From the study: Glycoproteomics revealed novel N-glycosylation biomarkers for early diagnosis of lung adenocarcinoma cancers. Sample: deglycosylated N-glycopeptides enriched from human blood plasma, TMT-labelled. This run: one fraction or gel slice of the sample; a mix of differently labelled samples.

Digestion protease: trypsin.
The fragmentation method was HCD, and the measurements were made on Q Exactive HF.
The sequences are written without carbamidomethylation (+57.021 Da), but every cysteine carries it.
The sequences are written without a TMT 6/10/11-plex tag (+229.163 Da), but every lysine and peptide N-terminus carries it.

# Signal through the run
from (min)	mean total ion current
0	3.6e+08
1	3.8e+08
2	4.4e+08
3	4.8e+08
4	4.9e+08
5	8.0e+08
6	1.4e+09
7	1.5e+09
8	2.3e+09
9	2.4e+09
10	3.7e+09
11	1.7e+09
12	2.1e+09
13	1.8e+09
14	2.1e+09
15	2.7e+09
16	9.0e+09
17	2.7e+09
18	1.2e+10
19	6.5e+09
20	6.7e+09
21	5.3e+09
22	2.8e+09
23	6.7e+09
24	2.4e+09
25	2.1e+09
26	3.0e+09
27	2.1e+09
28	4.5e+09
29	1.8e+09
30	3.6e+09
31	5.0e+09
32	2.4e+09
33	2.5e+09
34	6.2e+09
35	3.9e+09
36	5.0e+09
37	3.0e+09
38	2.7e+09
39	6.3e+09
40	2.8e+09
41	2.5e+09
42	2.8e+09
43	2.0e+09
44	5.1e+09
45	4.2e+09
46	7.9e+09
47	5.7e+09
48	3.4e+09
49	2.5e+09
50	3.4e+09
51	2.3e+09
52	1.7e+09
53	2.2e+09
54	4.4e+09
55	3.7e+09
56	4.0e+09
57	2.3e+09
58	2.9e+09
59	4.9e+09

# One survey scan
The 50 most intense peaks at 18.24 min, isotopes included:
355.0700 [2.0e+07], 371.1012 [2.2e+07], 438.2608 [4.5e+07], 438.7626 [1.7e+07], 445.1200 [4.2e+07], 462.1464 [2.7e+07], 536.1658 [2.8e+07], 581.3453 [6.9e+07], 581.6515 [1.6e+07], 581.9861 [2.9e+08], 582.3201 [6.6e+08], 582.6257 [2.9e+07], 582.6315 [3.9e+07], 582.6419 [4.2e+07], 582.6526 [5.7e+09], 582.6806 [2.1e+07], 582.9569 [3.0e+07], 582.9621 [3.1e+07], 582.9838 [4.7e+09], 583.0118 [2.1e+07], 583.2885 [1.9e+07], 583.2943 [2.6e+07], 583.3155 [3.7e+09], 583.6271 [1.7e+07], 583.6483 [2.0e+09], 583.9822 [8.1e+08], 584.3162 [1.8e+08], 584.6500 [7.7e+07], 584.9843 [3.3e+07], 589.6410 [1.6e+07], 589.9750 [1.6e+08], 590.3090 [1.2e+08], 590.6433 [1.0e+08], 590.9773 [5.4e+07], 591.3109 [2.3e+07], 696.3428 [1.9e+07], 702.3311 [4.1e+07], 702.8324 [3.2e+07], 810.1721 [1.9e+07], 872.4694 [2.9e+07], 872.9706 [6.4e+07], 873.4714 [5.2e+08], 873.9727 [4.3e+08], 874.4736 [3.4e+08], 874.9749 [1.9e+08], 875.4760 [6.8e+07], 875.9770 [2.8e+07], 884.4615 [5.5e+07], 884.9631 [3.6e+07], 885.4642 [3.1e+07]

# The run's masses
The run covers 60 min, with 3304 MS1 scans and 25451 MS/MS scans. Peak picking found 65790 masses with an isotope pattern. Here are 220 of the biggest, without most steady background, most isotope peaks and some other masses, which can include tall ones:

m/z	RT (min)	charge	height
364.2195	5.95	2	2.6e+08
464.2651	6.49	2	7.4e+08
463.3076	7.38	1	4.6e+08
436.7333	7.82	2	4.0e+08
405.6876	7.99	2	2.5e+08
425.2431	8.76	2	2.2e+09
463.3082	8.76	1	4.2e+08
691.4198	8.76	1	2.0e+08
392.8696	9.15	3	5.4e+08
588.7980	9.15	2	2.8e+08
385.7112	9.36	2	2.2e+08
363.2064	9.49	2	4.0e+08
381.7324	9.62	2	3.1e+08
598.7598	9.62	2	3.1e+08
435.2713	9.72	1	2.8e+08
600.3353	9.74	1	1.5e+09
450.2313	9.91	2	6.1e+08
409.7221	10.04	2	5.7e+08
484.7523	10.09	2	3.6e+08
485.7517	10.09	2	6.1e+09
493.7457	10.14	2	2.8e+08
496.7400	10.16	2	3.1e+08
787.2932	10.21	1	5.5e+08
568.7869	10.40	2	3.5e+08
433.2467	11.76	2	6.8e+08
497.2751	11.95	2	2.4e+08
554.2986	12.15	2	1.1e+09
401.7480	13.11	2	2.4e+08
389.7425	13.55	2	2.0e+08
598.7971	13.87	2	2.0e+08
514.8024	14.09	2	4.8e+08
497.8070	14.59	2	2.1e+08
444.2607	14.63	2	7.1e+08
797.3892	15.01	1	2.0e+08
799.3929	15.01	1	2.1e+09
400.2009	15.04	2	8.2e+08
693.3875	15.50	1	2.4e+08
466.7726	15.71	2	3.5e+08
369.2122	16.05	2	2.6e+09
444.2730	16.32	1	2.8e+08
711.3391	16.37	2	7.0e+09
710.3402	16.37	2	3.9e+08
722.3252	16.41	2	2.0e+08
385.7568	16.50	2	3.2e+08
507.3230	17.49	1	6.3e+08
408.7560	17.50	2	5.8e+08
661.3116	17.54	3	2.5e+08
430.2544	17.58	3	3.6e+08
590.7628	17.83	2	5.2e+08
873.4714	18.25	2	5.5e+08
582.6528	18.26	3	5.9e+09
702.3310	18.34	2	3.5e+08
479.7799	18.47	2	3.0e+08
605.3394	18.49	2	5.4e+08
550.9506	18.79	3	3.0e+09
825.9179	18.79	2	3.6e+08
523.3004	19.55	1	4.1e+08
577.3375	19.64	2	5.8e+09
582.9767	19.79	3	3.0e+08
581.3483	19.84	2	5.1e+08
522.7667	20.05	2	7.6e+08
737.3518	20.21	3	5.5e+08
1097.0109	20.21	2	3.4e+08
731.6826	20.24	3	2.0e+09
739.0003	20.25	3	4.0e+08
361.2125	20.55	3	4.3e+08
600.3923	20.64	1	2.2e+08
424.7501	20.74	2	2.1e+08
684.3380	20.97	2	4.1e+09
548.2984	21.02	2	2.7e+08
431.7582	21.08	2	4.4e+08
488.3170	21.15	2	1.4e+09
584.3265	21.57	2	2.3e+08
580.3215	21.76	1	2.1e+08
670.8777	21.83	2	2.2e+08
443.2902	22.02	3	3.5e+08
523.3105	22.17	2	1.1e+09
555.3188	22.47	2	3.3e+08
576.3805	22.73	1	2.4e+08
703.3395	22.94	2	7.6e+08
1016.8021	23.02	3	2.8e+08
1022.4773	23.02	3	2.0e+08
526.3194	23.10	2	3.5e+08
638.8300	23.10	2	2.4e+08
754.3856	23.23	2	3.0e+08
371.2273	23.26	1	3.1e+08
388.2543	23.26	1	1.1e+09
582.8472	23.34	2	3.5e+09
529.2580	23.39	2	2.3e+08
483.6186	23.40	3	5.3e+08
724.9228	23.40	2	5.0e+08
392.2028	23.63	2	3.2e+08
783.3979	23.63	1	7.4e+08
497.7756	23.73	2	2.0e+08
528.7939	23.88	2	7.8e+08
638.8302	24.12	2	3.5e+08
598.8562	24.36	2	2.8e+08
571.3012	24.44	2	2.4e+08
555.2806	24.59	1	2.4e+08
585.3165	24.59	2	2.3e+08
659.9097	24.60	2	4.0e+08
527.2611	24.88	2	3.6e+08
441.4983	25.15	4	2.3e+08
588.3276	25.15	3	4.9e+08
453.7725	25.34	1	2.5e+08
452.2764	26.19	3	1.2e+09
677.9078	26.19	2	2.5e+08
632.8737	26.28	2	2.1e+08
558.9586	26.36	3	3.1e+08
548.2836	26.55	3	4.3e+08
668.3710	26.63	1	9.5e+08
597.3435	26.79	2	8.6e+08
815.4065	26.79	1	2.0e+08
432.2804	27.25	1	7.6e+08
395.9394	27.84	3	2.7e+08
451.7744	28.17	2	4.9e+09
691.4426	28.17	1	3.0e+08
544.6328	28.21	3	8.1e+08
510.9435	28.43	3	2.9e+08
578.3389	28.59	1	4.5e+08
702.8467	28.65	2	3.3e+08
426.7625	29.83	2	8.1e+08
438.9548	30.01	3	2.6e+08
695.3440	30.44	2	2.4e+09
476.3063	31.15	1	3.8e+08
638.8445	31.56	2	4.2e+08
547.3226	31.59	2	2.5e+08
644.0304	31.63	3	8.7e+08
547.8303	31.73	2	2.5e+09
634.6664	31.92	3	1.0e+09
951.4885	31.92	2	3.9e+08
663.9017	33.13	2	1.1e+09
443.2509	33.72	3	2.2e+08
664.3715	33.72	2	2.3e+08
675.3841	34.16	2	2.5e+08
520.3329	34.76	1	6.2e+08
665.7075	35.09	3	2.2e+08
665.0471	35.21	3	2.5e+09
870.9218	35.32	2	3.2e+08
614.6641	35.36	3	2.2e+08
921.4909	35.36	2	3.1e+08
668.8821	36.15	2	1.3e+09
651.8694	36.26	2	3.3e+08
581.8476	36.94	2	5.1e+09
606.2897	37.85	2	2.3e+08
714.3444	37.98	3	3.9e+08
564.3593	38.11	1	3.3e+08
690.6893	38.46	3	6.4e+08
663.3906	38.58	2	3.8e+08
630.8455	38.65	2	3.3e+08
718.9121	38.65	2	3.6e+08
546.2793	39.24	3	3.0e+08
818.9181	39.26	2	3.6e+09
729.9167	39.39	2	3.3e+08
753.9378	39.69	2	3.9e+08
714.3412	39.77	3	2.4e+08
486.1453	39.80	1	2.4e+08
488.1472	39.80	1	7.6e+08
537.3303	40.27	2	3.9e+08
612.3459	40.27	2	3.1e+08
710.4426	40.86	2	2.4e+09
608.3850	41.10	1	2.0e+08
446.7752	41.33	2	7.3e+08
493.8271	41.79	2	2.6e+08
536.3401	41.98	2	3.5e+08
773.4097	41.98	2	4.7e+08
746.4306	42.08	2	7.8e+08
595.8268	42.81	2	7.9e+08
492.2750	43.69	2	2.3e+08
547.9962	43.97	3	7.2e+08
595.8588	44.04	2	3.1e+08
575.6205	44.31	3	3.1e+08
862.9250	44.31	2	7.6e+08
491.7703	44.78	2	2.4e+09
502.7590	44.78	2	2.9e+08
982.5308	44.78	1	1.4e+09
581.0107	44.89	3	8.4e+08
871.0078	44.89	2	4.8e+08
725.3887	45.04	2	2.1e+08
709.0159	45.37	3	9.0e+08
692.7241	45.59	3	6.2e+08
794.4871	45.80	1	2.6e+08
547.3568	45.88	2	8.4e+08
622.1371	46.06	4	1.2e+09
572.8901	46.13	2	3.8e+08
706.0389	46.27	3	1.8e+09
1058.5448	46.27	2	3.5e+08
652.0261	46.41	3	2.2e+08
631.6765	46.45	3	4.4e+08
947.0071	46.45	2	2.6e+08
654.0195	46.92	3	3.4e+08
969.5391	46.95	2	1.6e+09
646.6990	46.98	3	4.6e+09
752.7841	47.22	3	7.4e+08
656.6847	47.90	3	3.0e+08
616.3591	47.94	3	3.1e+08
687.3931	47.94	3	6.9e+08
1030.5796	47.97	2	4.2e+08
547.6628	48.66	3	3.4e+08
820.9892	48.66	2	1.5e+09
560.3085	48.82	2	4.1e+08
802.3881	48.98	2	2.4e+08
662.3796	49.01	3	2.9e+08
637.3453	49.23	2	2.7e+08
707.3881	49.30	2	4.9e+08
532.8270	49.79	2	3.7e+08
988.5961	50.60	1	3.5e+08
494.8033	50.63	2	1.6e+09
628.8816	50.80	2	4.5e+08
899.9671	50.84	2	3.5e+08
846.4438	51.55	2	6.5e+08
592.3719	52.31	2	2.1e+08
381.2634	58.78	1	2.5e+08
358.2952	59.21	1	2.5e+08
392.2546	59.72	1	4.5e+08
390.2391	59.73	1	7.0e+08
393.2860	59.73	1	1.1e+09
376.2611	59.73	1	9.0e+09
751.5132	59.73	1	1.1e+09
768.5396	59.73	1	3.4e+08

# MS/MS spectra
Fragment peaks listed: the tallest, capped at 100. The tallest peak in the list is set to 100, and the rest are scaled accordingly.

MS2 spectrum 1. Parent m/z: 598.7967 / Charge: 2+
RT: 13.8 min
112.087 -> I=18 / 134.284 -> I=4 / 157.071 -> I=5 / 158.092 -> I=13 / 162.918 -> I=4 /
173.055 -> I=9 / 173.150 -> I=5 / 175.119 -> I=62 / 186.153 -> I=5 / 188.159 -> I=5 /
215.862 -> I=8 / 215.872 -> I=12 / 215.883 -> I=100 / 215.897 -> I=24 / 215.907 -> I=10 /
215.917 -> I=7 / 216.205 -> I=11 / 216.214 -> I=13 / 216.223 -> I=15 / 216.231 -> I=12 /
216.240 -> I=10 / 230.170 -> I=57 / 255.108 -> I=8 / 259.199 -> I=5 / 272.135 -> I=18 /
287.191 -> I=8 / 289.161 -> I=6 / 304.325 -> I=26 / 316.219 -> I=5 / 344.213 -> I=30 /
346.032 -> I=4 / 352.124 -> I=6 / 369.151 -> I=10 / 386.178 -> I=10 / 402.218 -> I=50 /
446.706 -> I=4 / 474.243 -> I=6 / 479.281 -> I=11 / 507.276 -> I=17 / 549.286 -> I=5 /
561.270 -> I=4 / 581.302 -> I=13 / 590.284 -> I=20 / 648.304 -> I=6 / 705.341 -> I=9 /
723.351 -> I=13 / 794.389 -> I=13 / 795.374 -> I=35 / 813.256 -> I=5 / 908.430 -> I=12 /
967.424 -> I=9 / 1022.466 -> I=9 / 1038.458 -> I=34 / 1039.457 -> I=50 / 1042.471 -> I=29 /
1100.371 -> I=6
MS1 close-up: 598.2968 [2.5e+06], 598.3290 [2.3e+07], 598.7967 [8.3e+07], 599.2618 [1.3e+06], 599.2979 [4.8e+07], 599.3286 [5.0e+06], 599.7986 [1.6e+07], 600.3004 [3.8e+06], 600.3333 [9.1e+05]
Fragment assignments: y1 (175.119); y2 (289.161); y4 (474.243); y5 (561.270); y6 (648.304); y7 (795.374); b1 (287.191); b2 (402.218); b3 (549.286); b5 (723.351); b6 (794.389); b7 (908.430); b8 (1022.466); y1-NH3 (158.092); y2-NH3 (272.135); y3-NH3 (386.178); b5-H2O (705.341); a1 (259.199); prec-NH3++ (590.284); Imm-R-NH3 (112.087); intact tag (230.170)
Putative peptide: GDFSSANNR [99%]
Source protein: Fibrinogen alpha chain (FGA, P02671)

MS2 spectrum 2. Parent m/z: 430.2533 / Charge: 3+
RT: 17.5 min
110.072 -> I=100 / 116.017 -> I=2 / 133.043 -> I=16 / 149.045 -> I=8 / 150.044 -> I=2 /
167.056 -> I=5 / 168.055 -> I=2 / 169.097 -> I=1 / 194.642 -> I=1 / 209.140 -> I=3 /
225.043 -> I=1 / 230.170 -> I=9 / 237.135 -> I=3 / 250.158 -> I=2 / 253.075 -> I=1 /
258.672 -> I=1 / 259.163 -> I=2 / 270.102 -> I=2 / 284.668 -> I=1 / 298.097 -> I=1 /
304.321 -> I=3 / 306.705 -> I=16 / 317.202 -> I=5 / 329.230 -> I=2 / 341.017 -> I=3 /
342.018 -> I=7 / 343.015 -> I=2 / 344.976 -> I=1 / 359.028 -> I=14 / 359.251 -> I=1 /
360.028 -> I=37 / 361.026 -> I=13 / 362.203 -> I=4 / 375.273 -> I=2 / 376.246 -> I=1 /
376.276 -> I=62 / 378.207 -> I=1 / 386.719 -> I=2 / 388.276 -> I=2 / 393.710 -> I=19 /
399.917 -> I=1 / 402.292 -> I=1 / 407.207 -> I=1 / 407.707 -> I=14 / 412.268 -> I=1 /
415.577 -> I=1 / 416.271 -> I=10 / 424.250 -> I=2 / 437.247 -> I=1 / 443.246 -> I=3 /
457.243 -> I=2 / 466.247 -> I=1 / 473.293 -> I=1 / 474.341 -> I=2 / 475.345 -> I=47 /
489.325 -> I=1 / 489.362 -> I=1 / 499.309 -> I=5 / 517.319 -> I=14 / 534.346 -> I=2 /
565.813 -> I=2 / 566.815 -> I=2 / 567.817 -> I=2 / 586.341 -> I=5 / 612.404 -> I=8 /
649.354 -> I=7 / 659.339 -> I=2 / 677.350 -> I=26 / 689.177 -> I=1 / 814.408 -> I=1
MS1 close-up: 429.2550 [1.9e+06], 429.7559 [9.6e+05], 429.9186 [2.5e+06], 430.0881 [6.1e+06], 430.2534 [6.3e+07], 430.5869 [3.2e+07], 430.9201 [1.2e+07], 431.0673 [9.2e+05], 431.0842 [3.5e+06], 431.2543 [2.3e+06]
Fragment assignments: y1 (376.276); y2 (475.345); y3 (612.404); y3++ (306.705); y4++ (386.719); y5++ (437.247); b1 (317.202); b2 (416.271); b3 (517.319); b4 (677.350); b5 (814.408); b5++ (407.707); b6++ (457.243); y1-NH3 (359.251); y4-NH3++ (378.207); b3-H2O (499.309); b4-H2O (659.339); a2 (388.276); a3 (489.325); a4 (649.354); prec-H2O+++ (424.250); internal HV-CO (209.140); internal HV (237.135); internal CH-CO (270.102); internal CH (298.097); Imm-H (110.072); Imm-C(cam) (133.043); intact tag (230.170)
Putative peptide: SVTCHVK [98%]
Source protein: Immunoglobulin heavy constant alpha 1 (IGHA1, P01876) (or a close relative)

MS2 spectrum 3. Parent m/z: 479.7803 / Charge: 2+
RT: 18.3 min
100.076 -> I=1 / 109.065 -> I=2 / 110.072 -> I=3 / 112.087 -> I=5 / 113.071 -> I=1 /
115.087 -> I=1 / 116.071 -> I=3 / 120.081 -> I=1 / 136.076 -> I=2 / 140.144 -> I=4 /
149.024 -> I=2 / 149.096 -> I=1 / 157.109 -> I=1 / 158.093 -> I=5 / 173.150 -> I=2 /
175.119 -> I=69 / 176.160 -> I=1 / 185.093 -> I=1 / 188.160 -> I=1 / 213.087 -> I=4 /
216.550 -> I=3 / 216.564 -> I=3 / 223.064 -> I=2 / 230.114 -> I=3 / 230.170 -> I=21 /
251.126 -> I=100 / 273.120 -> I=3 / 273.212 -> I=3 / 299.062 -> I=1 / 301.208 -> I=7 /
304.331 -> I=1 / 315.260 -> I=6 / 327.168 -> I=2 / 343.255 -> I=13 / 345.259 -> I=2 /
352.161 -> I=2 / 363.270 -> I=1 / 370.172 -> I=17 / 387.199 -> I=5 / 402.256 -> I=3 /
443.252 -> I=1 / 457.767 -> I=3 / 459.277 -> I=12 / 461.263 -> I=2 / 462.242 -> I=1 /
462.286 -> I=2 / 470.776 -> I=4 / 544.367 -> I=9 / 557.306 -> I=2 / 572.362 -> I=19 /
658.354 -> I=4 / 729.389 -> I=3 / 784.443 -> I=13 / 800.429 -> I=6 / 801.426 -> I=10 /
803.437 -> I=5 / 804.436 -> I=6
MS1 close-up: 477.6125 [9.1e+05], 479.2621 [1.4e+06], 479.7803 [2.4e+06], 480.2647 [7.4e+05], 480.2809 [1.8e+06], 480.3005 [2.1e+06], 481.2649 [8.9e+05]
Fragment assignments: y1 (175.119); y3 (387.199); y5 (557.306); y6 (658.354); b1 (301.208); b2 (402.256); b3 (459.277); b4 (572.362); b6 (784.443); y1-H2O (157.109); y1-NH3 (158.093); y2-NH3 (273.120); y3-NH3 (370.172); a1 (273.212); a4 (544.367); prec-H2O++ (470.776); internal PD-CO (185.093); internal PD (213.087); Imm-R-NH3 (112.087); intact tag (230.170)
Putative peptide: ATGIPDR [95%]
Source protein: Immunoglobulin kappa variable 3-20 (IGKV3-20, P01619) (or a close relative)

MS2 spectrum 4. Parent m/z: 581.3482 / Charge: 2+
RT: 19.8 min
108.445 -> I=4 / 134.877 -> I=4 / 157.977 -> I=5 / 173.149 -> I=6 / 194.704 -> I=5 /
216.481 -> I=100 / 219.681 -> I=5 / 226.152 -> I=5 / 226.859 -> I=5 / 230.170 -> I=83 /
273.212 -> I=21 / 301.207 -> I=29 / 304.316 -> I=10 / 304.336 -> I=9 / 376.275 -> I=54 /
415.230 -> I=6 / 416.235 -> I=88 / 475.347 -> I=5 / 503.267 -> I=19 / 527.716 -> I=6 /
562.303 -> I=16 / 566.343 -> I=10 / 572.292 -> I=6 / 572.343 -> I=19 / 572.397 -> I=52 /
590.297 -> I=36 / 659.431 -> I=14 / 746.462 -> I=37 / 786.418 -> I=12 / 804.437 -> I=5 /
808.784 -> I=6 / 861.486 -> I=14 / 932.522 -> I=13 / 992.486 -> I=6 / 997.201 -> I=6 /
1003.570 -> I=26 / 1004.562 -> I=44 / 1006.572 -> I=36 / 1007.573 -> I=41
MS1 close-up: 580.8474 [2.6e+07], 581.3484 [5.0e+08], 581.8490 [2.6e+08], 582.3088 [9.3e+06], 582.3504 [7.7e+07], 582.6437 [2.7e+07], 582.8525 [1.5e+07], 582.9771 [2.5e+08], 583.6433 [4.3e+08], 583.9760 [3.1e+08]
Fragment assignments: y1 (376.275); y2 (475.347); y3 (572.397); y4 (659.431); y5 (746.462); y6 (861.486); b1 (301.207); b2 (416.235); b3 (503.267); b4 (590.297); b6 (786.418); b4-H2O (572.292); a1 (273.212); a4 (562.303); prec-H2O++ (572.343); intact tag (230.170)
Putative peptide: ADSSPVK [99%]
Source protein: Immunoglobulin lambda constant 2 (IGLC2, P0DOY2) (or a close relative)

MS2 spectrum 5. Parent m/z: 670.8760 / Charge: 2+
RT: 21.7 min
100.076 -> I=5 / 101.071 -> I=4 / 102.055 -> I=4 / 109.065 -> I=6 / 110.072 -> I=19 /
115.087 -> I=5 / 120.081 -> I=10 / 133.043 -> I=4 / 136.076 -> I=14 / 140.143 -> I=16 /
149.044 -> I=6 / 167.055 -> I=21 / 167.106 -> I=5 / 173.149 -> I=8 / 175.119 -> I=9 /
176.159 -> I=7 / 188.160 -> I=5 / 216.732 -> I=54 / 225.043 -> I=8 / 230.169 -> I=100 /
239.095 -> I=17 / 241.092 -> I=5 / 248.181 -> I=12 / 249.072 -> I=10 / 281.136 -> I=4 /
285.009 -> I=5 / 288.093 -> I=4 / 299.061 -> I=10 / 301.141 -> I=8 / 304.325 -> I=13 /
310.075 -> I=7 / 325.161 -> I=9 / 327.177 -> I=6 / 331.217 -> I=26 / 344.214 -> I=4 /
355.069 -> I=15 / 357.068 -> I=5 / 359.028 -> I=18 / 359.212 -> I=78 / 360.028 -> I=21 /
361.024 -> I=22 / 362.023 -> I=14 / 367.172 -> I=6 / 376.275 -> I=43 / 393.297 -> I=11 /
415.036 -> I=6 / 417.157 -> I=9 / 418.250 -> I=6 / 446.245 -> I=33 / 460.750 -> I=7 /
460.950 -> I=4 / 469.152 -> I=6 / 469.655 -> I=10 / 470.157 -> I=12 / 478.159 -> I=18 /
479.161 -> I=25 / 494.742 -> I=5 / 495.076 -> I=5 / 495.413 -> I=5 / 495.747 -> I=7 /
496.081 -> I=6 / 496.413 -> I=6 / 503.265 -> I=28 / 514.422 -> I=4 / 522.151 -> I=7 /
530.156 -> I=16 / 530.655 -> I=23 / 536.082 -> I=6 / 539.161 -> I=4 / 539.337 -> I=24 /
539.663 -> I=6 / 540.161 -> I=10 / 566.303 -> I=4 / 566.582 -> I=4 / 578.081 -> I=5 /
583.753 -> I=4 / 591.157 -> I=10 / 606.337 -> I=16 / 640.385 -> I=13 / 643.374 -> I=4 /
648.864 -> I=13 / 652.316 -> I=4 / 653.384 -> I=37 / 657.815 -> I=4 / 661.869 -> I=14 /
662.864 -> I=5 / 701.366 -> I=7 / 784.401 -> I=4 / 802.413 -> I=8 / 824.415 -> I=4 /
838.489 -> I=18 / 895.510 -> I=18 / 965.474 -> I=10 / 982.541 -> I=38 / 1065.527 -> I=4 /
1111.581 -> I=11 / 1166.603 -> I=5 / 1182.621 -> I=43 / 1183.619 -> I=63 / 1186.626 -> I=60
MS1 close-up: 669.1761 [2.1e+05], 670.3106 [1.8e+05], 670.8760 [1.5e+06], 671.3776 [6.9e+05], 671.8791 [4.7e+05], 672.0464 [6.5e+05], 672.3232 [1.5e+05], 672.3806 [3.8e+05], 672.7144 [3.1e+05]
Fragment assignments: y1 (376.275); y2 (539.337); y3 (640.385); y5 (838.489); y6 (895.510); y7 (982.541); b1 (359.212); b2 (446.245); b3 (503.265); b5 (701.366); b6 (802.413); b7 (965.474); b6-H2O (784.401); a1 (331.217); a2 (418.250); prec-H2O++ (661.869); Imm-E (102.055); Imm-Y (136.076); intact tag (230.169)
Putative peptide: ESGPTTYK [98%]
Source protein: Immunoglobulin heavy constant mu (IGHM, P01871) (or a close relative)

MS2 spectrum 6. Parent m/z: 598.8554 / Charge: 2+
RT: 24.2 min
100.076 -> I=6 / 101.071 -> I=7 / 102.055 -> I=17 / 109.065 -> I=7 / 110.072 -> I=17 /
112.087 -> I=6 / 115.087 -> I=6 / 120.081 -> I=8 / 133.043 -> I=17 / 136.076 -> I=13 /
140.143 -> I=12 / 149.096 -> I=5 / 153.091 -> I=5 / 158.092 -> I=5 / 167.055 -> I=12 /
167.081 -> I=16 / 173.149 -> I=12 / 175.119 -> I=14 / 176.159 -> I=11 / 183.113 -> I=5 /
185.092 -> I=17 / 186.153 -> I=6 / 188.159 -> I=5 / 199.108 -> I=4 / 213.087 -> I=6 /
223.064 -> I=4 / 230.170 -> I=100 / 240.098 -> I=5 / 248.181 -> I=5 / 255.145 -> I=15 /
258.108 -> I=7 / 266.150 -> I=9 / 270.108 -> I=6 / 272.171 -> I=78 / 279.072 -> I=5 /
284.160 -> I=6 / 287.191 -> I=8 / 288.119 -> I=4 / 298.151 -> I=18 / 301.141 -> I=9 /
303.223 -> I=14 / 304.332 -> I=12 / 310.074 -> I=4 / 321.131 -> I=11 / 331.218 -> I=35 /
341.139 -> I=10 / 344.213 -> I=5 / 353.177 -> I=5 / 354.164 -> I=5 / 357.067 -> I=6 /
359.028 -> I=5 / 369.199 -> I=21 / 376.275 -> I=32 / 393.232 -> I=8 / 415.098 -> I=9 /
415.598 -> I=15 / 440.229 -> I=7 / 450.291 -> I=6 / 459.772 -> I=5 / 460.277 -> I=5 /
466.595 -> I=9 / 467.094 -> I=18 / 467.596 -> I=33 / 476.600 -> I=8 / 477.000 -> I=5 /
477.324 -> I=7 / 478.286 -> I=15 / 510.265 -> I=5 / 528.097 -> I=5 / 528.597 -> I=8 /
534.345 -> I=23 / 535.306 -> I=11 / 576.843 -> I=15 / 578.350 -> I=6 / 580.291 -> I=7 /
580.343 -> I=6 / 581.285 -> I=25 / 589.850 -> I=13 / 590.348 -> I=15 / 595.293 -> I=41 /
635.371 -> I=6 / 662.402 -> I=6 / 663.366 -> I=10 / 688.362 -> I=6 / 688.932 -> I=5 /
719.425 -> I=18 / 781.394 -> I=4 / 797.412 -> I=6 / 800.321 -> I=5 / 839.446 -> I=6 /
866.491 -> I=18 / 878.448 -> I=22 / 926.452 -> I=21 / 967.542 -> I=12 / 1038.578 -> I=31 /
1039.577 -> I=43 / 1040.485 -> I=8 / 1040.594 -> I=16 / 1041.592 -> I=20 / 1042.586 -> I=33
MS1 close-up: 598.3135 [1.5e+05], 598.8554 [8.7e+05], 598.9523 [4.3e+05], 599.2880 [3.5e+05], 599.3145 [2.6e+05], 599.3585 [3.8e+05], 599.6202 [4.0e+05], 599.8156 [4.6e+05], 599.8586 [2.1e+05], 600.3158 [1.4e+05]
Fragment assignments: y1 (376.275); y2 (477.324); y3 (534.345); y4 (662.402); y5 (719.425); y6 (866.491); b1 (331.218); b2 (478.286); b3 (535.306); b4 (663.366); b2-H2O (460.277); a1 (303.223); a2 (450.291); a4 (635.371); prec-H2O++ (589.850); prec-NH3++ (590.348); Imm-Q (101.071); Imm-F (120.081); intact tag (230.170)
Putative peptide: TFGQGTK [99%]
Source protein: Immunoglobulin kappa joining 1 (IGKJ1, A0A0A0MT89)

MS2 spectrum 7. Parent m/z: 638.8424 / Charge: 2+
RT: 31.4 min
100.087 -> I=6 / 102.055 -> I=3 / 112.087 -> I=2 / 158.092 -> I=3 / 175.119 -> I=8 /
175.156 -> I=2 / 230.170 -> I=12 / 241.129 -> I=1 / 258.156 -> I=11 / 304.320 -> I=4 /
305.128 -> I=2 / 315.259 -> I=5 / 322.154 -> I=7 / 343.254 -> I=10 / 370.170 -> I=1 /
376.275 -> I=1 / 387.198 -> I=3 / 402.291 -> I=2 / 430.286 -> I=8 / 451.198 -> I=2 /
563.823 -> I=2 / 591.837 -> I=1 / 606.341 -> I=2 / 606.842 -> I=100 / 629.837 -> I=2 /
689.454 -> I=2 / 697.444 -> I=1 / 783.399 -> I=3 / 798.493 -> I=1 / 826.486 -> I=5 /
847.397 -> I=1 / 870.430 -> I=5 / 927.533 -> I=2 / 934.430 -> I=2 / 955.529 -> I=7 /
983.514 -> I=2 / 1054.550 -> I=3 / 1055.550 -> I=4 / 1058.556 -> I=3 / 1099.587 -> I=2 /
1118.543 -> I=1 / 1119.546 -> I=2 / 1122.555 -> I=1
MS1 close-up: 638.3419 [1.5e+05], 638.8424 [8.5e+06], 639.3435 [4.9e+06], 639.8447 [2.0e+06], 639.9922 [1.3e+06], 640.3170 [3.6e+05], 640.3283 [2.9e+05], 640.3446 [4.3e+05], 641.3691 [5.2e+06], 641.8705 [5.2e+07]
Fragment assignments: y1 (175.119); y2 (322.154); y3 (451.198); y7 (847.397); y8 (934.430); b1 (343.254); b2 (430.286); b5 (697.444); b6 (826.486); b7 (955.529); y1-NH3 (158.092); y2-CH4SO (258.156); y2-NH3 (305.128); y3-CH4SO (387.198); y7-CH4SO (783.399); y8-CH4SO (870.430); a1 (315.259); a2 (402.291); a6 (798.493); a7 (927.533); prec-CH4SO++ (606.842); prec-H2O++ (629.837); Imm-E (102.055); Imm-R-NH3 (112.087); intact tag (230.170)
Putative peptide: LSPLGEEM(ox)R [99%]
Source protein: Apolipoprotein A-I (APOA1, P02647)

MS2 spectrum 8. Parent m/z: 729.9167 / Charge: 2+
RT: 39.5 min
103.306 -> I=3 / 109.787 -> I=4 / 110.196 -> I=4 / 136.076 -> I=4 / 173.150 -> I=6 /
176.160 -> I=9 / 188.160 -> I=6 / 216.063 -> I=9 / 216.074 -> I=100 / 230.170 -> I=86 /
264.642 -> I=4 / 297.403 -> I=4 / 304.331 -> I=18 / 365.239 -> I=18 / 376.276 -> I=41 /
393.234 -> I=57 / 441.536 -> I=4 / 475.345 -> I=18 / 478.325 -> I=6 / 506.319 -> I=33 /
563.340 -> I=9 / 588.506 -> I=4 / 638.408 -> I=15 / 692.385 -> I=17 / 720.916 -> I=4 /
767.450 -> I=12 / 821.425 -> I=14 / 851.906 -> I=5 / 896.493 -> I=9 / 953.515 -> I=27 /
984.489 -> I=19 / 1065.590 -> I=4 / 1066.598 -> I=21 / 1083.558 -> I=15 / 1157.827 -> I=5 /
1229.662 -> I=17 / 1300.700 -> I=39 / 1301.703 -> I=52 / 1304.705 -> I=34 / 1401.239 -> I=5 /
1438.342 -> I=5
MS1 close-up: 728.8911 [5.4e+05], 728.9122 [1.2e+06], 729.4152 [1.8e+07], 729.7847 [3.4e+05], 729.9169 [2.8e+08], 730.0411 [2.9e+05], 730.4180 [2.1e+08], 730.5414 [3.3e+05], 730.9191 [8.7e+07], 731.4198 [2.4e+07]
Fragment assignments: y1 (376.276); y2 (475.345); y3 (638.408); y4 (767.450); y5 (896.493); y6 (953.515); y7 (1066.598); b1 (393.234); b2 (506.319); b3 (563.340); b4 (692.385); b5 (821.425); b6 (984.489); b7 (1083.558); a1 (365.239); a2 (478.325); prec-H2O++ (720.916); Imm-Y (136.076); intact tag (230.170)
Putative peptide: YLGEEYVK [99%]
Source protein: Serotransferrin (TF, P02787)

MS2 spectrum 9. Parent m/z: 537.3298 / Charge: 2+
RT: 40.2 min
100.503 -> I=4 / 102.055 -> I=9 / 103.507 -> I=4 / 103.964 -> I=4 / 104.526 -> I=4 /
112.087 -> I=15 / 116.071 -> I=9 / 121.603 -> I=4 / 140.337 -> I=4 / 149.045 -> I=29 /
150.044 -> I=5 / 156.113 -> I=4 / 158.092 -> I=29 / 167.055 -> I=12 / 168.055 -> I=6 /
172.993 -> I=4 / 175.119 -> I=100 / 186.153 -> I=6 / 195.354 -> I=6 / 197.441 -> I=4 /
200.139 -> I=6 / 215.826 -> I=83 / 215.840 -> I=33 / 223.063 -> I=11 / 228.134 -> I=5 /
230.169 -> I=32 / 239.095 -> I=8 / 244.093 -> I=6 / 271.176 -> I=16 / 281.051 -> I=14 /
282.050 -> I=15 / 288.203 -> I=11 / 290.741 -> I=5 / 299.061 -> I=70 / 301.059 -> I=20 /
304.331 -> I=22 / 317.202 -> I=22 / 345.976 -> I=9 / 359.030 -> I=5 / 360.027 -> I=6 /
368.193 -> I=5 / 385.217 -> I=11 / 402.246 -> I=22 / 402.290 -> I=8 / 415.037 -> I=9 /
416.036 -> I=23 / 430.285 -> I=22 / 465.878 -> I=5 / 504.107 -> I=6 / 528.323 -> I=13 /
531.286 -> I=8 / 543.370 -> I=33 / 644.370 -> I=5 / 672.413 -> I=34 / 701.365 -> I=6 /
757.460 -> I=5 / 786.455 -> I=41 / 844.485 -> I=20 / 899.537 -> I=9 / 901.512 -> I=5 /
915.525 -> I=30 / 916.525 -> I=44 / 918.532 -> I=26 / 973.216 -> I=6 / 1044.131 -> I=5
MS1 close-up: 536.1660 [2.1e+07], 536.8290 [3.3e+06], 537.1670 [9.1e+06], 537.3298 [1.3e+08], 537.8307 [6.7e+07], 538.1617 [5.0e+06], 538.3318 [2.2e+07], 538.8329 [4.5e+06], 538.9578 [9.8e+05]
Fragment assignments: y1 (175.119); y2 (288.203); y3 (402.246); y4 (531.286); y5 (644.370); y6 (757.460); b1 (317.202); b2 (430.285); b3 (543.370); b4 (672.413); b5 (786.455); b6 (899.537); y1-NH3 (158.092); y2-NH3 (271.176); y3-NH3 (385.217); a2 (402.290); prec-H2O++ (528.323); Imm-E (102.055); Imm-R-NH3 (112.087); intact tag (230.169)
Putative peptide: SILENLR [99%]
Source protein: Fibrinogen beta chain (FGB, P02675)

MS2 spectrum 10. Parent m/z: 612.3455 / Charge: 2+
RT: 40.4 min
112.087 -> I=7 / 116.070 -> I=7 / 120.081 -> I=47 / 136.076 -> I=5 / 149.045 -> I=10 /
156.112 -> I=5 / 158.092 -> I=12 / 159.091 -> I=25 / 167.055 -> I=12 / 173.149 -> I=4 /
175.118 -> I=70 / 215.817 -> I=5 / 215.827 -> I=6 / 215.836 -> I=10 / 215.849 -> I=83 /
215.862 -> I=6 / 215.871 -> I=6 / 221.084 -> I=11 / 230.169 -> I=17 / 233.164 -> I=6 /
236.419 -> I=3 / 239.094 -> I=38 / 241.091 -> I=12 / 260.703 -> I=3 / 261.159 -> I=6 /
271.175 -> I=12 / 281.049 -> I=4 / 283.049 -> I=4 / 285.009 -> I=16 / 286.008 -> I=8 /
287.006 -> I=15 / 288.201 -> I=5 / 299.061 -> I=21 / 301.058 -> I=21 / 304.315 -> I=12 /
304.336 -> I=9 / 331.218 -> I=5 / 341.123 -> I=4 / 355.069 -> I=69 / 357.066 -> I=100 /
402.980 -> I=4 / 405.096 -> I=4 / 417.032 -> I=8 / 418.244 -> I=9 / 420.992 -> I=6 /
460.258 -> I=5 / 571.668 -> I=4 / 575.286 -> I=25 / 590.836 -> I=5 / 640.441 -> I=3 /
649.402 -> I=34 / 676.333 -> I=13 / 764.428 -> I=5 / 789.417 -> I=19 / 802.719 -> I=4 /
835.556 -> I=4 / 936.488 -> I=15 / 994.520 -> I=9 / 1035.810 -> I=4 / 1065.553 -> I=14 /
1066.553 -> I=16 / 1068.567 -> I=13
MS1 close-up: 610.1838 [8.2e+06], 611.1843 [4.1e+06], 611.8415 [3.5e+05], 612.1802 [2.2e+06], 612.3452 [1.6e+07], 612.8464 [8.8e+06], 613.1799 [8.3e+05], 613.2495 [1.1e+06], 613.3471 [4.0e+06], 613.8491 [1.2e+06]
Fragment assignments: y1 (175.118); y2 (288.201); y5 (649.402); y6 (764.428); b1 (331.218); b2 (460.258); b3 (575.286); b4 (676.333); b5 (789.417); b6 (936.488); y1-NH3 (158.092); y2-NH3 (271.175); y3-NH3 (418.244); Imm-R-NH3 (112.087); Imm-F (120.081); intact tag (230.169)
Putative peptide: TEDTIFLR [99%]
Source protein: Alpha-1-acid glycoprotein 1 (ORM1, P02763) (or a close relative)

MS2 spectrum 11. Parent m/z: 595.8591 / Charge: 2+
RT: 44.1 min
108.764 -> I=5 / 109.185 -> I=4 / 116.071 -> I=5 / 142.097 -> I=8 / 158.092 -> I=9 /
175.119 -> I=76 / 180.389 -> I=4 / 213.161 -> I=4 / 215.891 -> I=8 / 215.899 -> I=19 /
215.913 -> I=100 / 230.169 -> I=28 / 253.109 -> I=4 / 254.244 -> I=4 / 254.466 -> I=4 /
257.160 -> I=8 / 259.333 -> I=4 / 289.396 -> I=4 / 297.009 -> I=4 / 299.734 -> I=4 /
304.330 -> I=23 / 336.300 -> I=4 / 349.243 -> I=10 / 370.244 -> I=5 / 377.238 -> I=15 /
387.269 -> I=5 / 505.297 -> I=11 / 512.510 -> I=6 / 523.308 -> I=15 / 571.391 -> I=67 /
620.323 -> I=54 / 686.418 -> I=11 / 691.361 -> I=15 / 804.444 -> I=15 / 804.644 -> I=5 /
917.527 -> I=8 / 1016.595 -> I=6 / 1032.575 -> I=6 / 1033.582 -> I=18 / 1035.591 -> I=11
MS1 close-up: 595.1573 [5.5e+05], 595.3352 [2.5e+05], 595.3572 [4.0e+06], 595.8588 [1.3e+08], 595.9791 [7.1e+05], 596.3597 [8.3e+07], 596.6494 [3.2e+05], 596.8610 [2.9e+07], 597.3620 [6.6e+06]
Fragment assignments: y1 (175.119); y3 (387.269); y5 (571.391); y6 (686.418); b1 (377.238); b2 (505.297); b3 (620.323); b4 (691.361); b5 (804.444); b6 (917.527); b7 (1016.595); y1-NH3 (158.092); y2-NH3 (257.160); y3-NH3 (370.244); a1 (349.243); internal LV (213.161); intact tag (230.169)
Putative peptide: FQN(deam)ALLVR [50%]; else FQN(deam)ALIVR [50%]
Source protein: Albumin (ALB, P02768)

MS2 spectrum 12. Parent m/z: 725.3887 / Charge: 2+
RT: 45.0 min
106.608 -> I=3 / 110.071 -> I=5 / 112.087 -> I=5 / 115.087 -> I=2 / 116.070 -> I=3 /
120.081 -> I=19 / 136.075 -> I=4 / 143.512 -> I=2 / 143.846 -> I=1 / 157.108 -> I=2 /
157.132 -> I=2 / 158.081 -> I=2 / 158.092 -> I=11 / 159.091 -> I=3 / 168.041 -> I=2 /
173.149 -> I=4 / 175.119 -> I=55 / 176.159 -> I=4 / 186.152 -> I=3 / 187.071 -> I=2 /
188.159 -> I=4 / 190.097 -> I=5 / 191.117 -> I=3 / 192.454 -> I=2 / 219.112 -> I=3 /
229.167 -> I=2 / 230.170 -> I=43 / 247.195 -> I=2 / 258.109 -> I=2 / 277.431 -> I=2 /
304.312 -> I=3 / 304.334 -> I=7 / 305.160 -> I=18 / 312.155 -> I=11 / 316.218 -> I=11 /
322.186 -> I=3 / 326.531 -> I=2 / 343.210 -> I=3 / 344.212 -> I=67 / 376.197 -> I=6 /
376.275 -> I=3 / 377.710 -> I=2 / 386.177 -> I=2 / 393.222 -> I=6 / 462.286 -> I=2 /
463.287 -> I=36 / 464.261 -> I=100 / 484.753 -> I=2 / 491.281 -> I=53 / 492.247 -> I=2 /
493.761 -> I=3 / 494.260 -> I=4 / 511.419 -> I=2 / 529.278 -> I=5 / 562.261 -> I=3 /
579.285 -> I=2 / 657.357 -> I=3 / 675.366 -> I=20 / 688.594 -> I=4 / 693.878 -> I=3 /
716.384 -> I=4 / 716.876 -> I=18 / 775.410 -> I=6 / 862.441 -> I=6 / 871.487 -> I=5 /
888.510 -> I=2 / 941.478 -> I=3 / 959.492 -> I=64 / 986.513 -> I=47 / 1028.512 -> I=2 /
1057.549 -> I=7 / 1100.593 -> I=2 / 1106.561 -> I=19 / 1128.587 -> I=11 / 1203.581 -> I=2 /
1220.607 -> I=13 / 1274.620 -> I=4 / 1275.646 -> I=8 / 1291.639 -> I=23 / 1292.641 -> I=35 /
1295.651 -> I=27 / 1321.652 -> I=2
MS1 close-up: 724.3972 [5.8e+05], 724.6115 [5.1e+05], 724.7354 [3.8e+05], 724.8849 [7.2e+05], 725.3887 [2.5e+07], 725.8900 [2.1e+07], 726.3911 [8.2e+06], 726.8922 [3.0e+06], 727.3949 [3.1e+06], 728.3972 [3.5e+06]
Fragment assignments: y1 (175.119); y2 (322.186); y3 (393.222); y4 (464.261); y5 (579.285); y7 (775.410); y8 (862.441); y9 (959.492); y10 (1106.561); b1 (344.212); b2 (491.281); b4 (675.366); b6 (871.487); b7 (986.513); b8 (1057.549); b9 (1128.587); b10 (1275.646); y1-H2O (157.108); y1-NH3 (158.092); y2-NH3 (305.160); y3-NH3 (376.197); y5-NH3 (562.261); y9-H2O (941.478); b4-H2O (657.357); a1 (316.218); a2 (463.287); a9 (1100.593); prec-H2O++ (716.384); prec-NH3++ (716.876); internal DA (187.071); internal AF-CO (191.117); internal AF (219.112); internal DAA (258.109); internal PVD (312.155); Imm-R-NH3 (112.087); Imm-F (120.081); intact tag (230.170)
Putative peptide: NFPSPVDAAFR [99%]
Source protein: Hemopexin (HPX, P02790)

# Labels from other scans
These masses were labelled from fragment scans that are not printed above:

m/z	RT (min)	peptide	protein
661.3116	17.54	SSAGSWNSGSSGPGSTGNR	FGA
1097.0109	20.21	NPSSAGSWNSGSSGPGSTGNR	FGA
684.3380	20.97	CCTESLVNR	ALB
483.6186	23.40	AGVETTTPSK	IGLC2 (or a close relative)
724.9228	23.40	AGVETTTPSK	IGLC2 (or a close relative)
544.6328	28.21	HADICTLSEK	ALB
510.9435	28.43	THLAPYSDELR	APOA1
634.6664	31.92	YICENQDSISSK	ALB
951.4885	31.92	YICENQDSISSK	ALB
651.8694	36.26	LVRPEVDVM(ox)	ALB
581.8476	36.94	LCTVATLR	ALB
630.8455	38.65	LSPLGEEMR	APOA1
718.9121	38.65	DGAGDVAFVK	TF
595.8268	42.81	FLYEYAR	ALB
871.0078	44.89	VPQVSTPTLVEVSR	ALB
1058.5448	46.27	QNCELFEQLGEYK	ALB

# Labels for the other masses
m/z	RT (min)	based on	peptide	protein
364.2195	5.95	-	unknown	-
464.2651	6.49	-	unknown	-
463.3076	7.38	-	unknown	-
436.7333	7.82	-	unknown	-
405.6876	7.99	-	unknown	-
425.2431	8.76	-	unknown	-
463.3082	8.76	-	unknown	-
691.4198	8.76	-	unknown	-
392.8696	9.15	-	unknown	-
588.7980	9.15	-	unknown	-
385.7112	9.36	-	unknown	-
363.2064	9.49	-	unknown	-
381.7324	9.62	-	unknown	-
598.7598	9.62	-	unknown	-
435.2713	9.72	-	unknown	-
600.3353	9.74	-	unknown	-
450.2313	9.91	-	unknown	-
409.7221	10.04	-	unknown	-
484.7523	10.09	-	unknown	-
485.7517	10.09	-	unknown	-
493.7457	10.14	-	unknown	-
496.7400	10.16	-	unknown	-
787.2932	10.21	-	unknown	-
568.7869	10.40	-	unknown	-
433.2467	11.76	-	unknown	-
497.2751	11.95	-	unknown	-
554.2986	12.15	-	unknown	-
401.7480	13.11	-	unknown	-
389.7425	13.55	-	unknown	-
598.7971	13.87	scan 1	GDFSSANNR	FGA
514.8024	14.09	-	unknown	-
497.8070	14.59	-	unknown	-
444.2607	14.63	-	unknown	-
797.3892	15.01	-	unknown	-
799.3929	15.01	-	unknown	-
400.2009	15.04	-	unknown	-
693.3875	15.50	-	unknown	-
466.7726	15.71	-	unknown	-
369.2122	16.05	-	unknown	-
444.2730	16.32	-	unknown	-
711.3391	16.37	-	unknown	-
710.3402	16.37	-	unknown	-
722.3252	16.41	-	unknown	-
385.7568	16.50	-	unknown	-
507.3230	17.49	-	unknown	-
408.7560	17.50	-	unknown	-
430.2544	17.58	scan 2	SVTCHVK	IGHA1 (or a close relative)
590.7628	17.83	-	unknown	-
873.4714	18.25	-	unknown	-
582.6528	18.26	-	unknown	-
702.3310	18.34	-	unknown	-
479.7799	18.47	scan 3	ATGIPDR	IGKV3-20 (or a close relative)
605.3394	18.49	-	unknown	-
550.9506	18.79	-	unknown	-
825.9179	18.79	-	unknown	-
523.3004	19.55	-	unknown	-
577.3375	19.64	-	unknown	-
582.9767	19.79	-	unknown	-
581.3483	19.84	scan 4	ADSSPVK	IGLC2 (or a close relative)
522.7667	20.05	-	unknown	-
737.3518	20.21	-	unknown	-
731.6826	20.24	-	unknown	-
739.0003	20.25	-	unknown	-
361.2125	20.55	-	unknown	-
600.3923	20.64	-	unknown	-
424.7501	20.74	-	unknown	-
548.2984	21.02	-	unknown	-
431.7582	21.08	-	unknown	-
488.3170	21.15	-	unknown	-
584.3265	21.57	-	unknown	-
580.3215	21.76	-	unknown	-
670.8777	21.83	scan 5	ESGPTTYK	IGHM (or a close relative)
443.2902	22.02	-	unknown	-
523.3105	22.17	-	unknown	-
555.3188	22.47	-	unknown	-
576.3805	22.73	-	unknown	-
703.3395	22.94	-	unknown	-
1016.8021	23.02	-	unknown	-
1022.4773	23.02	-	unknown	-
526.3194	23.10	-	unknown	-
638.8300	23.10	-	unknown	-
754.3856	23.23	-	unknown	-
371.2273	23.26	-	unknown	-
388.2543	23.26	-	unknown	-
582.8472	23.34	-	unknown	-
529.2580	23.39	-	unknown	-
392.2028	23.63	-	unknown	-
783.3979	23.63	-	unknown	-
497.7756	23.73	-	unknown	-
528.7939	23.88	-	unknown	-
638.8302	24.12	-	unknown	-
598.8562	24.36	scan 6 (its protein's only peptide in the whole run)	TFGQGTK	IGKJ1 (rests on one peptide)
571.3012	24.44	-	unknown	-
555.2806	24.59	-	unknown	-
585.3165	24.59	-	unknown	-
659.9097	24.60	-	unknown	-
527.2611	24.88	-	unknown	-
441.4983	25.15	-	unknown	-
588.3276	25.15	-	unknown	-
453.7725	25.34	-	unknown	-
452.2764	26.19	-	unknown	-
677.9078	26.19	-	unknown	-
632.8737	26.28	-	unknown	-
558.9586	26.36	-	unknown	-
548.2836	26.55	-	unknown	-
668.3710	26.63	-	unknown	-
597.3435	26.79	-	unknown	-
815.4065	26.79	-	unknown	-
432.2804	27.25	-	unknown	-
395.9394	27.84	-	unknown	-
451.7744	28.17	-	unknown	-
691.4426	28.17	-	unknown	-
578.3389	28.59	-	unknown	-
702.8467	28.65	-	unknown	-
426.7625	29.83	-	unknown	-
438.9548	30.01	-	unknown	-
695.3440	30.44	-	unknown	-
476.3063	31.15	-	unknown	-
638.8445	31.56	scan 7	LSPLGEEM(ox)R	APOA1
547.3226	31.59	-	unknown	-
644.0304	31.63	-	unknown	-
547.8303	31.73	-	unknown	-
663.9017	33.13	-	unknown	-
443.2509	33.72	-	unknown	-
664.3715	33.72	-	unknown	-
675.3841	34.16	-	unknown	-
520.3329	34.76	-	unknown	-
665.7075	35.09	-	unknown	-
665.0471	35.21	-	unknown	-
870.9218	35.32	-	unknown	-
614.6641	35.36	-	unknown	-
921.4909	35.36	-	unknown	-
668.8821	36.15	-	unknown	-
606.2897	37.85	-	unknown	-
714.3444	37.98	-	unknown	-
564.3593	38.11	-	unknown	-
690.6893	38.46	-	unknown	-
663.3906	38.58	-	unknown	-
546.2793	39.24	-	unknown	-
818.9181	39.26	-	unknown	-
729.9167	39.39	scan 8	YLGEEYVK	TF
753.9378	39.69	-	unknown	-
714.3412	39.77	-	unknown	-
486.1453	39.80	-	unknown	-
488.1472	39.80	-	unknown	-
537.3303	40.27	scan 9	SILENLR	FGB
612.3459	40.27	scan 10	TEDTIFLR	ORM1 (or a close relative)
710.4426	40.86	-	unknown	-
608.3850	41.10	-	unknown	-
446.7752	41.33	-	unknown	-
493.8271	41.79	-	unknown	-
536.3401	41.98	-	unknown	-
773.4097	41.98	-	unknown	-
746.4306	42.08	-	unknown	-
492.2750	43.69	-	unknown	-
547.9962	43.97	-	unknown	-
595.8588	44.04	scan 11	FQN(deam)ALLVR (I or L uncertain)	ALB
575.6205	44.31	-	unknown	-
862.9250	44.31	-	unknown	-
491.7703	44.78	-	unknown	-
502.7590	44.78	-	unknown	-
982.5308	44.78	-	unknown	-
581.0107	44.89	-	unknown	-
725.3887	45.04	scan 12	NFPSPVDAAFR	HPX
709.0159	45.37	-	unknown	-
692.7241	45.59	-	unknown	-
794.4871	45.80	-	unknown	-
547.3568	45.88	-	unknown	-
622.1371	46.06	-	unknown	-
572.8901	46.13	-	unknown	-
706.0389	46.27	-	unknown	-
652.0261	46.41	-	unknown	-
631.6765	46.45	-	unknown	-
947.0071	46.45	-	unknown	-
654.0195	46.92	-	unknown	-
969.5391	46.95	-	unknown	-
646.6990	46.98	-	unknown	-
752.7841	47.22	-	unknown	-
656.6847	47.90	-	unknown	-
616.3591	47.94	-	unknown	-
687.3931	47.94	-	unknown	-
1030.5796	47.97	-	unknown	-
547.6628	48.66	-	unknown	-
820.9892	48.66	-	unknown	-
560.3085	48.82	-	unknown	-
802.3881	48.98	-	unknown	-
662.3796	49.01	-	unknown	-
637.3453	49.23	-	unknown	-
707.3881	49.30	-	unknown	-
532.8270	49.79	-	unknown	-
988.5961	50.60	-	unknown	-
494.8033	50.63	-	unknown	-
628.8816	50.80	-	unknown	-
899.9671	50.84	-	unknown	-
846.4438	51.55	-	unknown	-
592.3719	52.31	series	likely an ethoxylated polymer, one of a series 44.026 Da apart in neutral mass	-
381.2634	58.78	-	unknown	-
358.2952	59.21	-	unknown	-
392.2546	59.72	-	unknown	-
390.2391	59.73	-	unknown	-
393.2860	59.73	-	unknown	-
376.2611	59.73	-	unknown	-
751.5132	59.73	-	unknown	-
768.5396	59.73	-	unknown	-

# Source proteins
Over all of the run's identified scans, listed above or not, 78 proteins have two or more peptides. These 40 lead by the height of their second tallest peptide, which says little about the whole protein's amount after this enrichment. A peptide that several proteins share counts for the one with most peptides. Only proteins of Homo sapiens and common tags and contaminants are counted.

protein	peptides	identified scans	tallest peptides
Albumin (ALB, P02768)	53	142	5.4e+09 5.1e+09 4.1e+09
Immunoglobulin lambda constant 2 (IGLC2, P0DOY2) (or a close relative)	3	12	5.3e+08 5.1e+08 1.1e+06
Serotransferrin (TF, P02787)	29	56	3.6e+08 3.3e+08 6.7e+07
Apolipoprotein A-I (APOA1, P02647)	14	30	4.2e+08 2.9e+08 2.2e+08
Fibrinogen alpha chain (FGA, P02671)	18	72	3.4e+08 2.5e+08 2.0e+08
Immunoglobulin heavy constant alpha 1 (IGHA1, P01876)	10	13	3.6e+08 1.7e+08 2.9e+07
Alpha-1-acid glycoprotein 1 (ORM1, P02763)	4	6	3.1e+08 1.7e+08 6.8e+05
Immunoglobulin heavy constant mu (IGHM, P01871)	9	21	2.2e+08 1.6e+08 6.0e+07
Hemopexin (HPX, P02790)	6	11	2.1e+08 9.6e+07 1.9e+07
Fibrinogen beta chain (FGB, P02675)	10	12	3.9e+08 9.0e+07 1.6e+07
Haptoglobin (HP, P00738)	14	22	1.1e+08 8.2e+07 7.7e+07
Complement C3 (C3, P01024)	33	56	1.4e+08 7.9e+07 7.5e+07
Alpha-2-macroglobulin (A2M, P01023)	17	29	6.6e+07 6.2e+07 5.5e+07
Immunoglobulin lambda-1 light chain (P0DOX8) (or a close relative)	7	14	1.6e+08 6.2e+07 4.4e+07
Alpha-1-antitrypsin (SERPINA1, P01009)	13	21	8.6e+07 5.1e+07 4.8e+07
Histidine-rich glycoprotein (HRG, P04196)	7	12	4.4e+07 3.7e+07 1.3e+07
Antithrombin-III (SERPINC1, P01008)	7	11	4.9e+07 3.2e+07 1.9e+07
Complement C4-A (C4A, P0C0L4) (or a close relative)	15	21	3.8e+07 3.0e+07 2.4e+07
Apolipoprotein A-IV (APOA4, P06727)	9	13	2.9e+07 2.8e+07 1.8e+07
Alpha-1B-glycoprotein (A1BG, P04217)	6	10	3.9e+07 2.7e+07 8.6e+06
Immunoglobulin kappa light chain (P0DOX7) (or a close relative)	12	13	2.8e+07 2.3e+07 1.6e+07
Immunoglobulin gamma-1 heavy chain (P0DOX5)	18	23	4.4e+07 2.1e+07 1.9e+07
Apolipoprotein B-100 (APOB, P04114)	21	28	2.5e+07 2.0e+07 1.8e+07
Hemoglobin subunit beta (HBB, P68871)	6	8	5.4e+07 2.0e+07 9.2e+06
Apolipoprotein C-I (APOC1, P02654)	3	4	1.1e+08 1.9e+07 4.5e+06
Fibronectin (FN1, P02751)	8	9	1.7e+07 1.7e+07 7.2e+06
Inter-alpha-trypsin inhibitor heavy chain H4 (ITIH4, Q14624)	7	8	3.2e+07 1.7e+07 1.2e+07
Complement factor B (CFB, P00751)	5	7	2.6e+07 1.4e+07 4.2e+06
Alpha-2-antiplasmin (SERPINF2, P08697)	2	2	2.4e+07 1.4e+07
Alpha-2-HS-glycoprotein (AHSG, P02765)	3	5	6.3e+07 1.2e+07 5.0e+05
Alpha-1-antichymotrypsin (SERPINA3, P01011)	9	10	5.9e+07 1.1e+07 3.5e+06
Inter-alpha-trypsin inhibitor heavy chain H2 (ITIH2, P19823)	6	7	1.4e+07 1.0e+07 6.4e+06
Plasminogen (PLG, P00747)	4	7	1.1e+07 9.8e+06 4.7e+06
Maltose/maltodextrin-binding periplasmic protein (malE, P0AEX9, Escherichia coli)	5	6	4.6e+07 9.5e+06 2.3e+06
Complement factor H (CFH, P08603)	10	14	1.5e+07 7.9e+06 6.5e+06
Ceruloplasmin (CP, P00450)	11	11	3.9e+07 7.7e+06 3.3e+06
Apolipoprotein D (APOD, P05090)	4	8	7.1e+06 7.1e+06 2.9e+06
Zinc-alpha-2-glycoprotein (AZGP1, P25311)	3	4	1.8e+07 6.5e+06 1.7e+06
Apolipoprotein M (APOM, O95445)	2	2	6.4e+06 6.1e+06
Retinol-binding protein 4 (RBP4, P02753)	2	4	8.5e+06 5.7e+06